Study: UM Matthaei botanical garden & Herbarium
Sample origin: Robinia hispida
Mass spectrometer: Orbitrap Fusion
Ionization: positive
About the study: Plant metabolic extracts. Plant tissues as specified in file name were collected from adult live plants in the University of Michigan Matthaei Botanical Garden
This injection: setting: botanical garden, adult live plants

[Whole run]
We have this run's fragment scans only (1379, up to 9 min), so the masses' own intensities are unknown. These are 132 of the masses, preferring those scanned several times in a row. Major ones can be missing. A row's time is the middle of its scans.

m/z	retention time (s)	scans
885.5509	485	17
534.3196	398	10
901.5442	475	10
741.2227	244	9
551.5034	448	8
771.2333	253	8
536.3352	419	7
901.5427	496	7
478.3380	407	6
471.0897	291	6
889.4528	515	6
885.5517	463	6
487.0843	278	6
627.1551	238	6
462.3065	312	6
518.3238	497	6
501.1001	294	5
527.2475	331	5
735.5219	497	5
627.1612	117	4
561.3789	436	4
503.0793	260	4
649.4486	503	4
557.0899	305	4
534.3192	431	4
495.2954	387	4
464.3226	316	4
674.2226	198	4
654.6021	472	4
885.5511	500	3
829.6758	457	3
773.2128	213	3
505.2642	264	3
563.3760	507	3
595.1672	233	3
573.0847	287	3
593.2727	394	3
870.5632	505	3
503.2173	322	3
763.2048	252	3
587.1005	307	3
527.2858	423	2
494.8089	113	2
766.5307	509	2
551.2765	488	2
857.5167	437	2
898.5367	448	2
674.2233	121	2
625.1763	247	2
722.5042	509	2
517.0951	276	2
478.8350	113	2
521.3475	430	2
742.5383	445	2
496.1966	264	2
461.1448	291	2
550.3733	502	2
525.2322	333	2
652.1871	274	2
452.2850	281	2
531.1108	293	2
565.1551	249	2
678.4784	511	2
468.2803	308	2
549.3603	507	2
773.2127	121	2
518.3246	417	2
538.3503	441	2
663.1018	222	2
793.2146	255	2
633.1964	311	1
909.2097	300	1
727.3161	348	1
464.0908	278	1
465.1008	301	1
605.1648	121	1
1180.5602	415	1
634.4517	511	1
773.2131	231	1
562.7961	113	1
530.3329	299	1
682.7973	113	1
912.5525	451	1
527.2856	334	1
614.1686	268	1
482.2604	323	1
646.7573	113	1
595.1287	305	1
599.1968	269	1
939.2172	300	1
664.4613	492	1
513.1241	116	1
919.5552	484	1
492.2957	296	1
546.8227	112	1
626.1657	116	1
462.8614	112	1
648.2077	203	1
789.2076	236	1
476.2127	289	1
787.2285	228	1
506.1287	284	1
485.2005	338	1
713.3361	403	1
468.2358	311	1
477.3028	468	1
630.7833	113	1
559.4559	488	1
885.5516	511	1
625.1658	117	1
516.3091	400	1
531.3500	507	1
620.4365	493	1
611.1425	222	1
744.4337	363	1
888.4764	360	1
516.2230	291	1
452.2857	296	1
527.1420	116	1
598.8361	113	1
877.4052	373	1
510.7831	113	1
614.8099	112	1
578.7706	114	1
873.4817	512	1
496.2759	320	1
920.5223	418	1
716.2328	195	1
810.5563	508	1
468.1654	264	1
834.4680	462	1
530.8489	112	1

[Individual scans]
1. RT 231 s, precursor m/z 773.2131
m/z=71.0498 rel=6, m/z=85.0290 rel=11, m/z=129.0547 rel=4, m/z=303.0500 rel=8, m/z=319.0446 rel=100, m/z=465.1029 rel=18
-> [M+H]+ of C33H40O21; a weak lead is Myricetin 3-(2G-rhamnosylrutinoside), CC1OC(OCC2OC(Oc3c(-c4cc(O)c(O)c(O)c4)oc4cc(O)cc(O)c4c3=O)C(OC3OC(C)C(O)C(O)C3O)C(O)C2O)C(O)C(O)C1O or something close to it.
Peak assignments: m/z 465.1029 C21H21O12+; m/z 319.0446 C15H11O8+; m/z 303.0500 C15H11O7+; m/z 129.0547 C6H9O3+; m/z 85.0290 C4H5O2+; m/z 71.0498 C4H7O+

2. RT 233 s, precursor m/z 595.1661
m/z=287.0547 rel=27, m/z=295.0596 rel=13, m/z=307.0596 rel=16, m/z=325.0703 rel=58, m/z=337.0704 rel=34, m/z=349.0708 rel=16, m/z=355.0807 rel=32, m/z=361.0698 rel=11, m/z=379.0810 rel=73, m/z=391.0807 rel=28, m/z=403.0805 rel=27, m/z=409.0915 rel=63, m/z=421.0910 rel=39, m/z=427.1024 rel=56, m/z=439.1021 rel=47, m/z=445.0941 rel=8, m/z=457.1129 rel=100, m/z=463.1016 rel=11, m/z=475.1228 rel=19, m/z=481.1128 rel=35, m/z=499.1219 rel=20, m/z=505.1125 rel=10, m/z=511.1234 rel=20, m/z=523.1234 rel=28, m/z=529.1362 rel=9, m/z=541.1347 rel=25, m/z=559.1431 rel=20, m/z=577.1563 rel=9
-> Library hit: Vicenin 2; C27H30O15; [M+H]+; O=c1cc(-c2ccc(O)cc2)oc2c(C3OC(CO)C(O)C(O)C3O)c(O)c(C3OC(CO)C(O)C(O)C3O)c(O)c12. A positional isomer or stereoisomer could give the same spectrum.
Peak assignments: m/z 559.1431 C27H27O13+; m/z 541.1347 C27H25O12+; m/z 523.1234 C27H23O11+; m/z 511.1234 C26H23O11+; m/z 505.1125 C27H21O10+; m/z 499.1219 C25H23O11+; m/z 481.1128 C25H21O10+; m/z 463.1016 C25H19O9+; m/z 457.1129 C23H21O10+; m/z 445.0941 C25H17O8+; m/z 427.1024 C22H19O9+; m/z 355.0807 C19H15O7+; m/z 337.0704 C19H13O6+; m/z 325.0703 C18H13O6+; m/z 307.0596 C18H11O5+; m/z 295.0596 C17H11O5+; m/z 287.0547 C15H11O6+

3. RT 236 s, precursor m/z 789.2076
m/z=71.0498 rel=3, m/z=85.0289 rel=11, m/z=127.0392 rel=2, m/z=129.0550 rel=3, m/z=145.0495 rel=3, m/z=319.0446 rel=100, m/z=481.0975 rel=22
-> [M+H]+ of C33H40O22; a weak lead is CC1OC(Oc2c(-c3cc(O)c(O)c(O)c3)oc3cc(O)cc(O)c3c2=O)C(OC2OC(CO)C(O)C(OC3OC(CO)C(O)C(O)C3O)C2O)C(O)C1O or something close to it. Likely class: Flavonoids.
Peak assignments: m/z 481.0975 C21H21O13+; m/z 319.0446 C15H11O8+; m/z 85.0289 C4H5O2+

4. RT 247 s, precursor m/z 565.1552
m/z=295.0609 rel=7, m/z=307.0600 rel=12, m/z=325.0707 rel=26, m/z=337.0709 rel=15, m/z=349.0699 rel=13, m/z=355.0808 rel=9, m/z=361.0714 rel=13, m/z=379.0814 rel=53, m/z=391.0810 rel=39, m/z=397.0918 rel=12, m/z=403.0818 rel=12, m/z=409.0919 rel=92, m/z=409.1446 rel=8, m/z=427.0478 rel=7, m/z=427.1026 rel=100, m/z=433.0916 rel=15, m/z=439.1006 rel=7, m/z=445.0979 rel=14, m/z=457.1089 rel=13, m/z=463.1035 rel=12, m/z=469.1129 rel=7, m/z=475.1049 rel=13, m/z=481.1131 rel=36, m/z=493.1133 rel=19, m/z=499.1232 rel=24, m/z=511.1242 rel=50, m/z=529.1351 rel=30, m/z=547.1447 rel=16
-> Isoschaftoside, C26H28O14, [M+H]+, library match (level 2). SMILES O=c1cc(-c2ccc(O)cc2)oc2c(C3OC(CO)C(O)C(O)C3O)c(O)c(C3OCC(O)C(O)C3O)c(O)c12 Alternative with the same formula: Schaftoside (O=c1cc(-c2ccc(O)cc2)oc2c(C3OCC(O)C(O)C3O)c(O)c(C3OC(CO)C(O)C(O)C3O)c(O)c12).
Peak assignments: m/z 529.1351 C26H25O12+; m/z 511.1242 C26H23O11+; m/z 499.1232 C25H23O11+; m/z 493.1133 C26H21O10+; m/z 481.1131 C25H21O10+; m/z 475.1049 C26H19O9+; m/z 469.1129 C24H21O10+; m/z 463.1035 C25H19O9+; m/z 445.0979 C18H21O13+; m/z 439.1006 C23H19O9+; m/z 433.0916 C24H17O8+; m/z 427.1026 C22H19O9+; m/z 403.0818 C23H15O7+; m/z 397.0918 C21H17O8+; m/z 355.0808 C19H15O7+; m/z 337.0709 C19H13O6+; m/z 325.0707 C18H13O6+; m/z 307.0600 C18H11O5+; m/z 295.0609 C17H11O5+

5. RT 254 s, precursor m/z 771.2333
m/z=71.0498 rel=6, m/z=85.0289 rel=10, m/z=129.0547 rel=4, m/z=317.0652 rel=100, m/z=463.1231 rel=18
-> [M+H]+ of C34H42O20; a weak lead is COc1cc(-c2oc3cc(OC4OC(COC5OC(C)C(O)C(O)C5O)C(O)C(O)C4O)cc(O)c3c(=O)c2OC2OC(C)C(O)C(O)C2O)ccc1O or something close to it.
Peak assignments: m/z 463.1231 C22H23O11+; m/z 317.0652 C16H13O7+; m/z 129.0547 C6H9O3+; m/z 85.0289 C4H5O2+; m/z 71.0498 C4H7O+

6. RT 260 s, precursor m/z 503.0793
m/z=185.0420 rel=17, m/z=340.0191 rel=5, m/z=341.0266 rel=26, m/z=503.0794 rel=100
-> [M+Na]+ of C21H20O13; a weak lead is Myricetin-3-O-galactoside, O=c1c(OC2OC(CO)C(O)C(O)C2O)c(-c2cc(O)c(O)c(O)c2)oc2cc(O)cc(O)c12 or something close to it.
Peak assignments: m/z 503.0794 C21H20NaO13+ precursor; m/z 341.0266 C15H10NaO8+; m/z 340.0191 C15H9NaO8+•; m/z 185.0420 C6H10NaO5+

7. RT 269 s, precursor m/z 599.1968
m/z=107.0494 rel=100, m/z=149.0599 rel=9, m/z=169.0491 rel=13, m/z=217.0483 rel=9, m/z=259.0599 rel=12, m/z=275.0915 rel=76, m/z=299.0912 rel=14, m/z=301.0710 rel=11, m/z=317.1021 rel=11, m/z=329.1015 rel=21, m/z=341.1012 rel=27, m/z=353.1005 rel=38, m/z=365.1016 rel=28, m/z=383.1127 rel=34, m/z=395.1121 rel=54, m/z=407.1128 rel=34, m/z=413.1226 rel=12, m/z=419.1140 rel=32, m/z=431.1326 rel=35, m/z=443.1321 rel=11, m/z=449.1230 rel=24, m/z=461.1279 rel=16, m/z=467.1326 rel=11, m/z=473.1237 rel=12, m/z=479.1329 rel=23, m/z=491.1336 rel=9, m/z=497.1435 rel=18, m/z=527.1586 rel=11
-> Tentatively Phloretin + C-Hex, C-Hex, O=C(CCc1ccc(O)cc1)c1c(O)c(C2OC(CO)C(O)C(O)C2O)c(O)c(C2OC(CO)C(O)C(O)C2O)c1O (C27H34O15, [M+H]+).
Peak assignments: m/z 497.1435 C26H25O10+; m/z 479.1329 C26H23O9+; m/z 467.1326 C25H23O9+; m/z 461.1279 C19H25O13+; m/z 449.1230 C25H21O8+; m/z 431.1326 C22H23O9+; m/z 419.1140 C24H19O7+; m/z 341.1012 C19H17O6+; m/z 329.1015 C18H17O6+; m/z 317.1021 C17H17O6+; m/z 301.0710 C16H13O6+; m/z 299.0912 C17H15O5+; m/z 275.0915 C15H15O5+; m/z 259.0599 C14H11O5+; m/z 169.0491 C8H9O4+; m/z 149.0599 C9H9O2+; m/z 107.0494 C7H7O+
Ranked candidates for C27H34O15 [M+H]+: Phloretin + C-Hex, C-Hex, O=C(CCc1ccc(O)cc1)c1c(O)c(C2OC(CO)C(O)C(O)C2O)c(O)c(C2OC(CO)C(O)C(O)C2O)c1O 0.51; O=C(CCc1cc(C2OC(CO)C(O)C(O)C2O)c(O)c(C2OC(CO)C(O)C(O)C2O)c1)c1c(O)cc(O)cc1O 0.03; not listed 0.46

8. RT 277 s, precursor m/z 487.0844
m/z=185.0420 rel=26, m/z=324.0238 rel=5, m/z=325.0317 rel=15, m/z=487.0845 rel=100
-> [M+Na]+ of C21H20O12; a weak lead is Hyperoside, O=c1c(OC2OC(CO)C(O)C(O)C2O)c(-c2ccc(O)c(O)c2)oc2cc(O)cc(O)c12 or something close to it.
Peak assignments: m/z 487.0845 C21H20NaO12+ precursor; m/z 325.0317 C15H10NaO7+; m/z 324.0238 C15H9NaO7+•; m/z 185.0420 C6H10NaO5+

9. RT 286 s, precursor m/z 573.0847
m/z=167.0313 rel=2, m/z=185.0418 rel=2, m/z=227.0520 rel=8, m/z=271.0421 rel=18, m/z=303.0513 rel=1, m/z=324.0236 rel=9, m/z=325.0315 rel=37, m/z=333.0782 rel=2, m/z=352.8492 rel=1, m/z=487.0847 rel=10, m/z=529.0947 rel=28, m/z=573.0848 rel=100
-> Tentative: Quercetin 3-O-malonylglucoside (C24H22O15, [M+Na]+), O=C(O)CC(=O)OCC1OC(Oc2c(-c3ccc(O)c(O)c3)oc3cc(O)cc(O)c3c2=O)C(O)C(O)C1O, or a close isomer.
Peak assignments: m/z 573.0848 C24H22NaO15+ precursor; m/z 529.0947 C23H22NaO13+; m/z 487.0847 C21H20NaO12+; m/z 325.0315 C15H10NaO7+; m/z 324.0236 C15H9NaO7+•; m/z 303.0513 C15H11O7+; m/z 271.0421 C9H12NaO8+; m/z 227.0520 C8H12NaO6+; m/z 185.0418 C6H10NaO5+; m/z 167.0313 C6H8NaO4+

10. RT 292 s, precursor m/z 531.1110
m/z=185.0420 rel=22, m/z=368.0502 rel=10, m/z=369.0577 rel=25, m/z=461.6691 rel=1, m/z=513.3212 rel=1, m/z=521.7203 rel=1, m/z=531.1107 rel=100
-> [M+Na]+ of C23H24O13; probably Syringetin-3-O-glucoside, COc1cc(-c2oc3cc(O)cc(O)c3c(=O)c2OC2OC(CO)C(O)C(O)C2O)cc(OC)c1O or a near isomer.
Peak assignments: m/z 531.1107 C23H24NaO13+ precursor; m/z 369.0577 C17H14NaO8+; m/z 368.0502 C17H13NaO8+•; m/z 185.0420 C6H10NaO5+
Ranked candidates for C23H24O13 [M+Na]+: Syringetin-3-O-glucoside, COc1cc(-c2oc3cc(O)cc(O)c3c(=O)c2OC2OC(CO)C(O)C(O)C2O)cc(OC)c1O 0.08; eupatolitin 3-glucoside, COc1cc2oc(-c3ccc(O)c(O)c3)c(OC3OC(CO)C(O)C(O)C3O)c(=O)c2c(O)c1OC 0.04; not listed 0.88

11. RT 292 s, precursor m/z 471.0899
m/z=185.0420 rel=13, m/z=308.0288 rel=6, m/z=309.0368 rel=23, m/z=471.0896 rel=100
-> [M+Na]+ of C21H20O11; probably Kaempferol-3-O-glucoside, O=c1c(OC2OC(CO)C(O)C(O)C2O)c(-c2ccc(O)cc2)oc2cc(O)cc(O)c12 or a near isomer.
Peak assignments: m/z 471.0896 C21H20NaO11+ precursor; m/z 309.0368 C15H10NaO6+; m/z 308.0288 C15H9NaO6+•; m/z 185.0420 C6H10NaO5+

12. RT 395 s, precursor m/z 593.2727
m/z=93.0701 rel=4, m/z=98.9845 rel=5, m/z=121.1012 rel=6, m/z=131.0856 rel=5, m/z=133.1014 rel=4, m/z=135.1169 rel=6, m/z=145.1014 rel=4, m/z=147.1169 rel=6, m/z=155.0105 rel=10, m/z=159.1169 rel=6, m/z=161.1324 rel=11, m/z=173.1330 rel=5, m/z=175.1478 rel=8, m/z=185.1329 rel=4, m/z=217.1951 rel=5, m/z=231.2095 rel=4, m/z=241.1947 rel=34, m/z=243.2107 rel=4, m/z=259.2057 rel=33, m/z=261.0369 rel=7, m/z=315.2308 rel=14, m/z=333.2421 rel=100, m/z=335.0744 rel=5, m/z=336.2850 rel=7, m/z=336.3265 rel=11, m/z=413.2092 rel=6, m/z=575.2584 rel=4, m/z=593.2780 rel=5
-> Probably LPI 18:4, C27H45O12P, as [M+H]+.
Peak assignments: m/z 593.2780 C27H46O12P+ precursor; m/z 413.2092 C21H34O6P+; m/z 335.0744 C9H20O11P+; m/z 333.2421 C21H33O3+; m/z 315.2308 C21H31O2+; m/z 261.0369 C6H14O9P+; m/z 259.2057 C18H27O+; m/z 241.1947 C18H25+; m/z 217.1951 C16H25+; m/z 175.1478 C13H19+; m/z 173.1330 C13H17+; m/z 161.1324 C12H17+; m/z 159.1169 C12H15+; m/z 155.0105 C3H8O5P+; m/z 147.1169 C11H15+; m/z 145.1014 C11H13+; m/z 135.1169 C10H15+; m/z 131.0856 C10H11+; m/z 121.1012 C9H13+; m/z 98.9845 H4O4P+

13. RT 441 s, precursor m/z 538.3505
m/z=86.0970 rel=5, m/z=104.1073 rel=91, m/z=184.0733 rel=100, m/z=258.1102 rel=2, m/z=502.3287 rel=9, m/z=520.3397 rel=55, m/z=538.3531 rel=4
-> Lipid LPC 18:1;O (C26H52NO8P, [M+H]+); chains and positions are not fixed.
Peak assignments: m/z 538.3531 C26H53NO8P+ precursor; m/z 520.3397 C26H51NO7P+; m/z 502.3287 C26H49NO6P+; m/z 184.0733 C5H15NO4P+; m/z 104.1073 C5H14NO+; m/z 86.0970 C5H12N+

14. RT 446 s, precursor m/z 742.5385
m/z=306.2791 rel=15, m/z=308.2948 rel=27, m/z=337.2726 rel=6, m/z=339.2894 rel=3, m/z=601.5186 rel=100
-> Fragments are those of a phosphatidylethanolamine. Mass fits PE 36:3, C41H76NO8P, as [M+H]+.
Peak assignments: m/z 601.5186 C39H69O4+; m/z 337.2726 C21H37O3+; m/z 308.2948 C20H38NO+; m/z 306.2791 C20H36NO+

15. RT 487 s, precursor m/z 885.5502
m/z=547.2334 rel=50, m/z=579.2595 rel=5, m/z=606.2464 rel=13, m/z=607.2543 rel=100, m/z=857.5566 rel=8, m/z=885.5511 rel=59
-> [M+H]+ of C55H72N4O6; a weak lead is Pheophytin-b, C=Cc1c(C)c2cc3nc(c4c5[nH]c(cc6nc(cc1[nH]2)C(C=O)=C6CC)c(C)c5C(=O)C4C(=O)OC)C(CCC(=O)OCC=C(C)CCCC(C)CCCC(C)CCCC(C)C)C3C or something close to it.
Peak assignments: m/z 885.5511 C55H73N4O6+ precursor; m/z 857.5566 C54H73N4O5+; m/z 607.2543 C35H35N4O6+; m/z 606.2464 C35H34N4O6+•; m/z 579.2595 C34H35N4O5+; m/z 547.2334 C33H31N4O4+

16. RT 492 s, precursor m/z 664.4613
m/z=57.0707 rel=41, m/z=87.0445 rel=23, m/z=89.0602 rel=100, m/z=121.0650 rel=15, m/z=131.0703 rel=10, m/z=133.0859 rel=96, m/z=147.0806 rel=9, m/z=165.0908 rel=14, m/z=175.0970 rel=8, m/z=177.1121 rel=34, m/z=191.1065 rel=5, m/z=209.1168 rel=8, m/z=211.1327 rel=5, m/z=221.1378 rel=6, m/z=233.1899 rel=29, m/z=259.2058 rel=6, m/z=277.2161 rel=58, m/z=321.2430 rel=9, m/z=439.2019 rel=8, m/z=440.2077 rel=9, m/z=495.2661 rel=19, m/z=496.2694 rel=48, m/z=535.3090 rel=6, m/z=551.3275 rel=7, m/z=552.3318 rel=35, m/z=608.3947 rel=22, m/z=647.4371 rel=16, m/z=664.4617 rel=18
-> Tentatively Oxtoxynol-10, CC(C)(C)CC(C)(C)c1ccc(OCCOCCOCCOCCOCCOCCOCCOCCOCCOCCO)cc1 (C34H62O11, [M+NH4]+).
Peak assignments: m/z 664.4617 C34H66NO11+ precursor; m/z 647.4371 C34H63O11+; m/z 321.2430 C20H33O3+; m/z 277.2161 C18H29O2+; m/z 259.2058 C18H27O+; m/z 233.1899 C16H25O+; m/z 221.1378 C10H21O5+; m/z 211.1327 C12H19O3+; m/z 209.1168 C12H17O3+; m/z 191.1065 C12H15O2+; m/z 177.1121 C8H17O4+; m/z 175.0970 C8H15O4+; m/z 165.0908 C10H13O2+; m/z 147.0806 C10H11O+; m/z 133.0859 C6H13O3+; m/z 131.0703 C6H11O3+; m/z 121.0650 C8H9O+; m/z 89.0602 C4H9O2+; m/z 87.0445 C4H7O2+; m/z 57.0707 C4H9+
Ranked candidates for C34H62O11 [M+NH4]+: Oxtoxynol-10, CC(C)(C)CC(C)(C)c1ccc(OCCOCCOCCOCCOCCOCCOCCOCCOCCOCCO)cc1 0.52; CCCCCCCCc1ccccc1OCCOCCOCCOCCOCCOCCOCCOCCOCCOCCO 0.03; CCCCCC(C)(C)c1ccc(OCCOCCOCCOCCOCCOCCOCCOCCOCCOCCO)cc1 0.03; not listed 0.42

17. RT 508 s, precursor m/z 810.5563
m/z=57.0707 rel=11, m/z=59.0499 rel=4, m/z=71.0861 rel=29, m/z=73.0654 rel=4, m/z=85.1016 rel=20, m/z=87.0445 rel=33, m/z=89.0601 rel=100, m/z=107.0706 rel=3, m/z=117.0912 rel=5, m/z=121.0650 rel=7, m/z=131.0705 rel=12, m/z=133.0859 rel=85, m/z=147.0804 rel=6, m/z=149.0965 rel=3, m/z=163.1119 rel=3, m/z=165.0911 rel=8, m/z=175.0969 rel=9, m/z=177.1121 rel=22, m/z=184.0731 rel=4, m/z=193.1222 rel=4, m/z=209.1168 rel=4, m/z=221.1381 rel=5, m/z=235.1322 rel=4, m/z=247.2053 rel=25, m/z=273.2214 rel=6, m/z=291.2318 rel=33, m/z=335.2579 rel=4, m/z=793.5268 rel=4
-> [M+NH4]+ of C41H76O14; a weak lead is CCCCCCCCCc1ccc(OCCOCCOCCOCCOCCOCCOCCOCCOCCOCCOCCOCCOCCO)cc1 or something close to it.
Peak assignments: m/z 335.2579 C21H35O3+; m/z 291.2318 C19H31O2+; m/z 273.2214 C19H29O+; m/z 247.2053 C17H27O+; m/z 235.1322 C14H19O3+; m/z 221.1381 C10H21O5+; m/z 177.1121 C8H17O4+; m/z 175.0969 C8H15O4+; m/z 165.0911 C10H13O2+; m/z 147.0804 C10H11O+; m/z 133.0859 C6H13O3+; m/z 131.0705 C6H11O3+; m/z 121.0650 C8H9O+; m/z 117.0912 C6H13O2+; m/z 89.0601 C4H9O2+; m/z 87.0445 C4H7O2+; m/z 85.1016 C6H13+; m/z 71.0861 C5H11+; m/z 57.0707 C4H9+
Ranked candidates for C41H76O14 [M+NH4]+: CCCCCCCCCc1ccc(OCCOCCOCCOCCOCCOCCOCCOCCOCCOCCOCCOCCOCCO)cc1 0.23; CCCCCCC(C)(C)c1ccc(OCCOCCOCCOCCOCCOCCOCCOCCOCCOCCOCCOCCOCCO)cc1 0.05; CCC(C)CCC(CC)c1ccc(OCCOCCOCCOCCOCCOCCOCCOCCOCCOCCOCCOCCOCCO)cc1 0.05; CCCCCC(C)(CC)c1ccc(OCCOCCOCCOCCOCCOCCOCCOCCOCCOCCOCCOCCOCCO)cc1 0.03; not listed 0.64

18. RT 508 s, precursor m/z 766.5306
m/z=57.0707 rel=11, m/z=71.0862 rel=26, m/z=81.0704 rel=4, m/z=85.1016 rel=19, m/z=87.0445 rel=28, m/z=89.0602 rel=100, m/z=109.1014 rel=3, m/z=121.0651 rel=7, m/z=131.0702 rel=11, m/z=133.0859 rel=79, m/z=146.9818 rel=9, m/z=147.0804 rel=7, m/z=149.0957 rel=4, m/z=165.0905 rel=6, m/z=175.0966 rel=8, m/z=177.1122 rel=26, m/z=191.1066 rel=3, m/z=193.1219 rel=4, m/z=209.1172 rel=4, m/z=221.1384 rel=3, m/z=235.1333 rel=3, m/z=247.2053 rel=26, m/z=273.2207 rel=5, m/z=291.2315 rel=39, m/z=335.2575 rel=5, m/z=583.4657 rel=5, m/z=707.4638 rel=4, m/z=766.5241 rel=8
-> [M+NH4]+ of C39H72O13; a weak lead is CCCCCCCCCc1ccc(OCCOCCOCCOCCOCCOCCOCCOCCOCCOCCOCCOCCO)cc1 or something close to it.
Peak assignments: m/z 766.5241 C39H76NO13+ precursor; m/z 335.2575 C21H35O3+; m/z 291.2315 C19H31O2+; m/z 273.2207 C19H29O+; m/z 247.2053 C17H27O+; m/z 177.1122 C8H17O4+; m/z 175.0966 C8H15O4+; m/z 165.0905 C10H13O2+; m/z 147.0804 C10H11O+; m/z 133.0859 C6H13O3+; m/z 131.0702 C6H11O3+; m/z 121.0651 C8H9O+; m/z 89.0602 C4H9O2+; m/z 87.0445 C4H7O2+; m/z 85.1016 C6H13+; m/z 71.0862 C5H11+; m/z 57.0707 C4H9+
Ranked candidates for C39H72O13 [M+NH4]+: CCCCCCCCCc1ccc(OCCOCCOCCOCCOCCOCCOCCOCCOCCOCCOCCOCCO)cc1 0.33; CCCCCCC(C)(C)c1ccc(OCCOCCOCCOCCOCCOCCOCCOCCOCCOCCOCCOCCO)cc1 0.04; not listed 0.63

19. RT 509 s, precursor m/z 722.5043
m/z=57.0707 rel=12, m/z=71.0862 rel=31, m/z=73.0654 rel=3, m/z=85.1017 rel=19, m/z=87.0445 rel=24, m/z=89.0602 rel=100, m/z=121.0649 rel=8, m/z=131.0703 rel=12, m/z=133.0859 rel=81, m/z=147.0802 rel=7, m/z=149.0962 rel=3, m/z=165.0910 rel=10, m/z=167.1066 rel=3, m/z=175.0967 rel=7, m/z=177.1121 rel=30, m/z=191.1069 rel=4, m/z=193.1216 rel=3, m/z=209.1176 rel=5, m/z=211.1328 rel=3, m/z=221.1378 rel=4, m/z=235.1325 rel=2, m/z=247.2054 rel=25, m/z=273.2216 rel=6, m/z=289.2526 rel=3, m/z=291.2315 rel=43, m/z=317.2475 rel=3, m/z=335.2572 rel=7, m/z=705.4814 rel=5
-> [M+NH4]+ of C37H68O12; a weak lead is CCCCCCCCCc1ccc(OCCOCCOCCOCCOCCOCCOCCOCCOCCOCCOCCO)cc1 or something close to it.
Peak assignments: m/z 705.4814 C37H69O12+; m/z 335.2572 C21H35O3+; m/z 291.2315 C19H31O2+; m/z 273.2216 C19H29O+; m/z 247.2054 C17H27O+; m/z 221.1378 C10H21O5+; m/z 209.1176 C12H17O3+; m/z 191.1069 C12H15O2+; m/z 177.1121 C8H17O4+; m/z 175.0967 C8H15O4+; m/z 165.0910 C10H13O2+; m/z 147.0802 C10H11O+; m/z 133.0859 C6H13O3+; m/z 131.0703 C6H11O3+; m/z 121.0649 C8H9O+; m/z 89.0602 C4H9O2+; m/z 87.0445 C4H7O2+; m/z 85.1017 C6H13+; m/z 71.0862 C5H11+; m/z 57.0707 C4H9+
Ranked candidates for C37H68O12 [M+NH4]+: CCCCCCCCCc1ccc(OCCOCCOCCOCCOCCOCCOCCOCCOCCOCCOCCO)cc1 0.37; CCCCCCC(C)(C)c1ccc(OCCOCCOCCOCCOCCOCCOCCOCCOCCOCCOCCO)cc1 0.11; CCC(C)CCC(CC)c1ccc(OCCOCCOCCOCCOCCOCCOCCOCCOCCOCCOCCO)cc1 0.06; not listed 0.46

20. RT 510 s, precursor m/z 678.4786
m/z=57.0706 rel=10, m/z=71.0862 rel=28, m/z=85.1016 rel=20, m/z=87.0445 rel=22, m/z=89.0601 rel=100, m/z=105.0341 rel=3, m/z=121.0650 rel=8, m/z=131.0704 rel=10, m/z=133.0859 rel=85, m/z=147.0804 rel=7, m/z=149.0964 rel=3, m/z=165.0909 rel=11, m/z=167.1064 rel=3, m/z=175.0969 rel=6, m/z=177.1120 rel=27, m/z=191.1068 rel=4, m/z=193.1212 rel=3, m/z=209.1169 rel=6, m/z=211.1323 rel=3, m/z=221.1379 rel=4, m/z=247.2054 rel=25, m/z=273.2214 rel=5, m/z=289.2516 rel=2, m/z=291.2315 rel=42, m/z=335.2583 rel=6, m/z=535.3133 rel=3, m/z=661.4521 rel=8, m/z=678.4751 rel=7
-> [M+NH4]+ of C35H64O11; a weak lead is CCCCCCCCCc1ccc(OCCOCCOCCOCCOCCOCCOCCOCCOCCOCCO)cc1 or something close to it.
Peak assignments: m/z 678.4751 C35H68NO11+ precursor; m/z 661.4521 C35H65O11+; m/z 335.2583 C21H35O3+; m/z 291.2315 C19H31O2+; m/z 273.2214 C19H29O+; m/z 247.2054 C17H27O+; m/z 221.1379 C10H21O5+; m/z 209.1169 C12H17O3+; m/z 191.1068 C12H15O2+; m/z 177.1120 C8H17O4+; m/z 175.0969 C8H15O4+; m/z 165.0909 C10H13O2+; m/z 147.0804 C10H11O+; m/z 133.0859 C6H13O3+; m/z 131.0704 C6H11O3+; m/z 121.0650 C8H9O+; m/z 89.0601 C4H9O2+; m/z 87.0445 C4H7O2+; m/z 85.1016 C6H13+; m/z 71.0862 C5H11+; m/z 57.0706 C4H9+
Ranked candidates for C35H64O11 [M+NH4]+: CCCCCCCCCc1ccc(OCCOCCOCCOCCOCCOCCOCCOCCOCCOCCO)cc1 0.18; CCCCCCC(C)(C)c1ccc(OCCOCCOCCOCCOCCOCCOCCOCCOCCOCCO)cc1 0.14; CC(C)CC(C)CC(C)c1ccc(OCCOCCOCCOCCOCCOCCOCCOCCOCCOCCO)cc1 0.06; not listed 0.62

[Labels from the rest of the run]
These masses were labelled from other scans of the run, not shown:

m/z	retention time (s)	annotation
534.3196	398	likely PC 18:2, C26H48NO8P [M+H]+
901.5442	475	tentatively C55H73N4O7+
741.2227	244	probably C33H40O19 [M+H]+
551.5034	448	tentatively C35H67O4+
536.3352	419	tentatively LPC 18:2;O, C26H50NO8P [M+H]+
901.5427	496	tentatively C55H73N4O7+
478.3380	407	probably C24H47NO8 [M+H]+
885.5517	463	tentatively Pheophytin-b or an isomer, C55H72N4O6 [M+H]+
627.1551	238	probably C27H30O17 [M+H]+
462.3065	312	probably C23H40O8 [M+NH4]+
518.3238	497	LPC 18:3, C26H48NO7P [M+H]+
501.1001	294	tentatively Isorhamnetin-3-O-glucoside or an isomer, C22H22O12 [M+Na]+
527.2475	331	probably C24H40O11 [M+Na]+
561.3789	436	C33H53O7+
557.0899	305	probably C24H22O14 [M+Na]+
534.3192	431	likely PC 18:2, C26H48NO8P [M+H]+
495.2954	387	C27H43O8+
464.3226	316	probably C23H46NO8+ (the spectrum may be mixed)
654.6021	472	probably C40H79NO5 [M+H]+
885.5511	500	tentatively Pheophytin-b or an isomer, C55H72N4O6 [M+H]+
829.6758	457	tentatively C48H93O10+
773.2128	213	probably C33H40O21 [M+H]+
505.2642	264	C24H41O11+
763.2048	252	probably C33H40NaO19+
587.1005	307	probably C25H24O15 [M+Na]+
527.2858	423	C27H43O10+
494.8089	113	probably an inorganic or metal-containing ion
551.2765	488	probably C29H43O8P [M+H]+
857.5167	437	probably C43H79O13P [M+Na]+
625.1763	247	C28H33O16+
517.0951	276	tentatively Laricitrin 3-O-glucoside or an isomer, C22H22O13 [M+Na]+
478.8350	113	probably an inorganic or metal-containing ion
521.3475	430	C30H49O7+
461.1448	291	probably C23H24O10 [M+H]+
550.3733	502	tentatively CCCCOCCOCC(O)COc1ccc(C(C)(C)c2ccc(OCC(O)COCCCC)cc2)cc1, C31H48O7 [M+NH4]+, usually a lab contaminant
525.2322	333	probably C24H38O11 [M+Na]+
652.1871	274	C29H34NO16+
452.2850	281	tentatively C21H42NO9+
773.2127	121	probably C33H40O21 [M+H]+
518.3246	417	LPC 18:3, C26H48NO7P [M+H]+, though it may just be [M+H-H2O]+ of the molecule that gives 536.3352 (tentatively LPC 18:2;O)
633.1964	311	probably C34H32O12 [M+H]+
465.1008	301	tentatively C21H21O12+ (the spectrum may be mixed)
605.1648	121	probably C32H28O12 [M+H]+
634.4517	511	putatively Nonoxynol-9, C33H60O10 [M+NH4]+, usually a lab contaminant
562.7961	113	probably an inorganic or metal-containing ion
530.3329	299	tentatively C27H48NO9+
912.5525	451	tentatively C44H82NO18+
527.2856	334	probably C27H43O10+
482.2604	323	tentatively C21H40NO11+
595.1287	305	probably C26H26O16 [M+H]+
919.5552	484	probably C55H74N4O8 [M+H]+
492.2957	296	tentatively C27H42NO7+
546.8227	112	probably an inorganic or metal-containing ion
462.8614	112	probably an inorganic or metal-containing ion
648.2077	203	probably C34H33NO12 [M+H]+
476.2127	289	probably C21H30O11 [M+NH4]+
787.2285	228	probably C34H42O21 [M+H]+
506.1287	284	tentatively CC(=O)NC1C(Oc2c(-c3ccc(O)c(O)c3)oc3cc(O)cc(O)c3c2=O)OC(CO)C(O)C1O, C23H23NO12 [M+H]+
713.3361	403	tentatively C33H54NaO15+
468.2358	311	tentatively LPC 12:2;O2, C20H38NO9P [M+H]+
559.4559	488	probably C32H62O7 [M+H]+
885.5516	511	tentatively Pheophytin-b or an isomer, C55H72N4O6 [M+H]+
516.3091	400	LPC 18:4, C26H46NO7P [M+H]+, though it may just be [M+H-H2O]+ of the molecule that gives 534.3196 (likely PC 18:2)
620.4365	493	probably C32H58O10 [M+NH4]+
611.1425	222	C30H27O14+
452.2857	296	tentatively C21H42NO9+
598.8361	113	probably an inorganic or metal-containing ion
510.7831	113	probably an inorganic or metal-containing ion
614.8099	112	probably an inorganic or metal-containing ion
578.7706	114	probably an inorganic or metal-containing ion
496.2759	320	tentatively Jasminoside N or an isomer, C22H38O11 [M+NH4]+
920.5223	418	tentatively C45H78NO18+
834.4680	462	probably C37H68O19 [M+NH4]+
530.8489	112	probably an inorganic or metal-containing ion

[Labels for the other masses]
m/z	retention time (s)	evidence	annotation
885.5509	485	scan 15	tentatively Pheophytin-b or an isomer, C55H72N4O6 [M+H]+
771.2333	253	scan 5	tentatively COc1cc(-c2oc3cc(OC4OC(COC5OC(C)C(O)C(O)C5O)C(O)C(O)C4O)cc(O)c3c(=O)c2OC2OC(C)C(O)C(O)C2O)ccc1O or an isomer, C34H42O20 [M+H]+
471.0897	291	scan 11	likely Kaempferol-3-O-glucoside or an isomer, C21H20O11 [M+Na]+
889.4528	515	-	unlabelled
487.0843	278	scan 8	tentatively Hyperoside or an isomer, C21H20O12 [M+Na]+
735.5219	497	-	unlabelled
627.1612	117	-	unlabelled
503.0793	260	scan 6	tentatively Myricetin-3-O-galactoside or an isomer, C21H20O13 [M+Na]+
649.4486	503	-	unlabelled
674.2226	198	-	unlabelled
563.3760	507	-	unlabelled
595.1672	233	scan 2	putatively Vicenin 2, C27H30O15 [M+H]+
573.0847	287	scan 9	tentatively Quercetin 3-O-malonylglucoside or an isomer, C24H22O15 [M+Na]+
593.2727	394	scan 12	likely LPI 18:4, C27H45O12P [M+H]+
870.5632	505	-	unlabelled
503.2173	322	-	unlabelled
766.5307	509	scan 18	tentatively CCCCCCCCCc1ccc(OCCOCCOCCOCCOCCOCCOCCOCCOCCOCCOCCOCCO)cc1 or an isomer, C39H72O13 [M+NH4]+, usually a lab contaminant
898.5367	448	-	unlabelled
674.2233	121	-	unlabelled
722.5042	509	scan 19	tentatively CCCCCCCCCc1ccc(OCCOCCOCCOCCOCCOCCOCCOCCOCCOCCOCCO)cc1 or an isomer, C37H68O12 [M+NH4]+, usually a lab contaminant
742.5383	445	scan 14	PE 36:3, C41H76NO8P [M+H]+
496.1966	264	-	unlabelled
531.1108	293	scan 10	likely Syringetin-3-O-glucoside or an isomer, C23H24O13 [M+Na]+
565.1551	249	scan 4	putatively Isoschaftoside or an isomer, C26H28O14 [M+H]+
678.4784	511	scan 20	tentatively CCCCCCCCCc1ccc(OCCOCCOCCOCCOCCOCCOCCOCCOCCOCCO)cc1 or an isomer, C35H64O11 [M+NH4]+, usually a lab contaminant
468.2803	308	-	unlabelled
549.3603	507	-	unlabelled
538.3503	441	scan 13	LPC 18:1;O, C26H52NO8P [M+H]+
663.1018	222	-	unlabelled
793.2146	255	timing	probably [M+Na]+ of the molecule that gives 771.2333 (C34H42O20)
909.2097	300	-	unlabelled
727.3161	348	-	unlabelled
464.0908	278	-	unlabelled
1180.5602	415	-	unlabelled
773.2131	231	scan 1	tentatively Myricetin 3-(2G-rhamnosylrutinoside) or an isomer, C33H40O21 [M+H]+
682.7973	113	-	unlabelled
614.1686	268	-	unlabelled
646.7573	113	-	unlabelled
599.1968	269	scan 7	tentatively Phloretin + C-Hex, C-Hex, C27H34O15 [M+H]+
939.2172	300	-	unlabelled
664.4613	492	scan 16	tentatively Oxtoxynol-10, C34H62O11 [M+NH4]+, usually a lab contaminant
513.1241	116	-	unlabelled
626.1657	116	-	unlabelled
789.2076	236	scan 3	tentatively CC1OC(Oc2c(-c3cc(O)c(O)c(O)c3)oc3cc(O)cc(O)c3c2=O)C(OC2OC(CO)C(O)C(OC3OC(CO)C(O)C(O)C3O)C2O)C(O)C1O or an isomer, C33H40O22 [M+H]+
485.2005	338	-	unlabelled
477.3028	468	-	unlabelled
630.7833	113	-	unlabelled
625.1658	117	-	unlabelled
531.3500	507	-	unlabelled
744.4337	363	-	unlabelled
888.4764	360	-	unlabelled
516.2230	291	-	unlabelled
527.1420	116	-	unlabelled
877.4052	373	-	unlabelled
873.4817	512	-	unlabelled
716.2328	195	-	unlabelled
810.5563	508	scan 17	tentatively CCCCCCCCCc1ccc(OCCOCCOCCOCCOCCOCCOCCOCCOCCOCCOCCOCCOCCO)cc1 or an isomer, C41H76O14 [M+NH4]+, usually a lab contaminant
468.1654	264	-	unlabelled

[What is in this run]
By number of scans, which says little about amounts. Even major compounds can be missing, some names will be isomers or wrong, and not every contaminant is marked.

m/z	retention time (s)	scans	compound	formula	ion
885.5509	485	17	tentatively Pheophytin-b or an isomer	C55H72N4O6	[M+H]+
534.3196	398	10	likely PC 18:2	C26H48NO8P	[M+H]+
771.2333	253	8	tentatively COc1cc(-c2oc3cc(OC4OC(COC5OC(C)C(O)C(O)C5O)C(O)C(O)C4O)cc(O)c3c(=O)c2OC2OC(C)C(O)C(O)C2O)ccc1O or an isomer	C34H42O20	[M+H]+
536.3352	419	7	tentatively LPC 18:2;O	C26H50NO8P	[M+H]+
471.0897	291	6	likely Kaempferol-3-O-glucoside or an isomer	C21H20O11	[M+Na]+
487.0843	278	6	tentatively Hyperoside or an isomer	C21H20O12	[M+Na]+
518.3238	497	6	LPC 18:3	C26H48NO7P	[M+H]+
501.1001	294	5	tentatively Isorhamnetin-3-O-glucoside or an isomer	C22H22O12	[M+Na]+
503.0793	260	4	tentatively Myricetin-3-O-galactoside or an isomer	C21H20O13	[M+Na]+
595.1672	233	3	putatively Vicenin 2	C27H30O15	[M+H]+
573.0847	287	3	tentatively Quercetin 3-O-malonylglucoside or an isomer	C24H22O15	[M+Na]+
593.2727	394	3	likely LPI 18:4	C27H45O12P	[M+H]+
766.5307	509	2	tentatively CCCCCCCCCc1ccc(OCCOCCOCCOCCOCCOCCOCCOCCOCCOCCOCCOCCO)cc1 or an isomer, usually a lab contaminant	C39H72O13	[M+NH4]+
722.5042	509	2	tentatively CCCCCCCCCc1ccc(OCCOCCOCCOCCOCCOCCOCCOCCOCCOCCOCCO)cc1 or an isomer, usually a lab contaminant	C37H68O12	[M+NH4]+
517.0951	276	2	tentatively Laricitrin 3-O-glucoside or an isomer	C22H22O13	[M+Na]+
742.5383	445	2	PE 36:3	C41H76NO8P	[M+H]+
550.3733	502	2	tentatively CCCCOCCOCC(O)COc1ccc(C(C)(C)c2ccc(OCC(O)COCCCC)cc2)cc1, usually a lab contaminant	C31H48O7	[M+NH4]+
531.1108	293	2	likely Syringetin-3-O-glucoside or an isomer	C23H24O13	[M+Na]+
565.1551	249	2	putatively Isoschaftoside or an isomer	C26H28O14	[M+H]+
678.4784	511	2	tentatively CCCCCCCCCc1ccc(OCCOCCOCCOCCOCCOCCOCCOCCOCCOCCO)cc1 or an isomer, usually a lab contaminant	C35H64O11	[M+NH4]+
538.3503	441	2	LPC 18:1;O	C26H52NO8P	[M+H]+
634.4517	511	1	putatively Nonoxynol-9, usually a lab contaminant	C33H60O10	[M+NH4]+
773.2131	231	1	tentatively Myricetin 3-(2G-rhamnosylrutinoside) or an isomer	C33H40O21	[M+H]+
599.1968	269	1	tentatively Phloretin + C-Hex, C-Hex	C27H34O15	[M+H]+
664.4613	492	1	tentatively Oxtoxynol-10, usually a lab contaminant	C34H62O11	[M+NH4]+
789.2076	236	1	tentatively CC1OC(Oc2c(-c3cc(O)c(O)c(O)c3)oc3cc(O)cc(O)c3c2=O)C(OC2OC(CO)C(O)C(OC3OC(CO)C(O)C(O)C3O)C2O)C(O)C1O or an isomer	C33H40O22	[M+H]+
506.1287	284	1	tentatively CC(=O)NC1C(Oc2c(-c3ccc(O)c(O)c3)oc3cc(O)cc(O)c3c2=O)OC(CO)C(O)C1O	C23H23NO12	[M+H]+
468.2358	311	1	tentatively LPC 12:2;O2	C20H38NO9P	[M+H]+
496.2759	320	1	tentatively Jasminoside N or an isomer	C22H38O11	[M+NH4]+
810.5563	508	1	tentatively CCCCCCCCCc1ccc(OCCOCCOCCOCCOCCOCCOCCOCCOCCOCCOCCOCCOCCO)cc1 or an isomer, usually a lab contaminant	C41H76O14	[M+NH4]+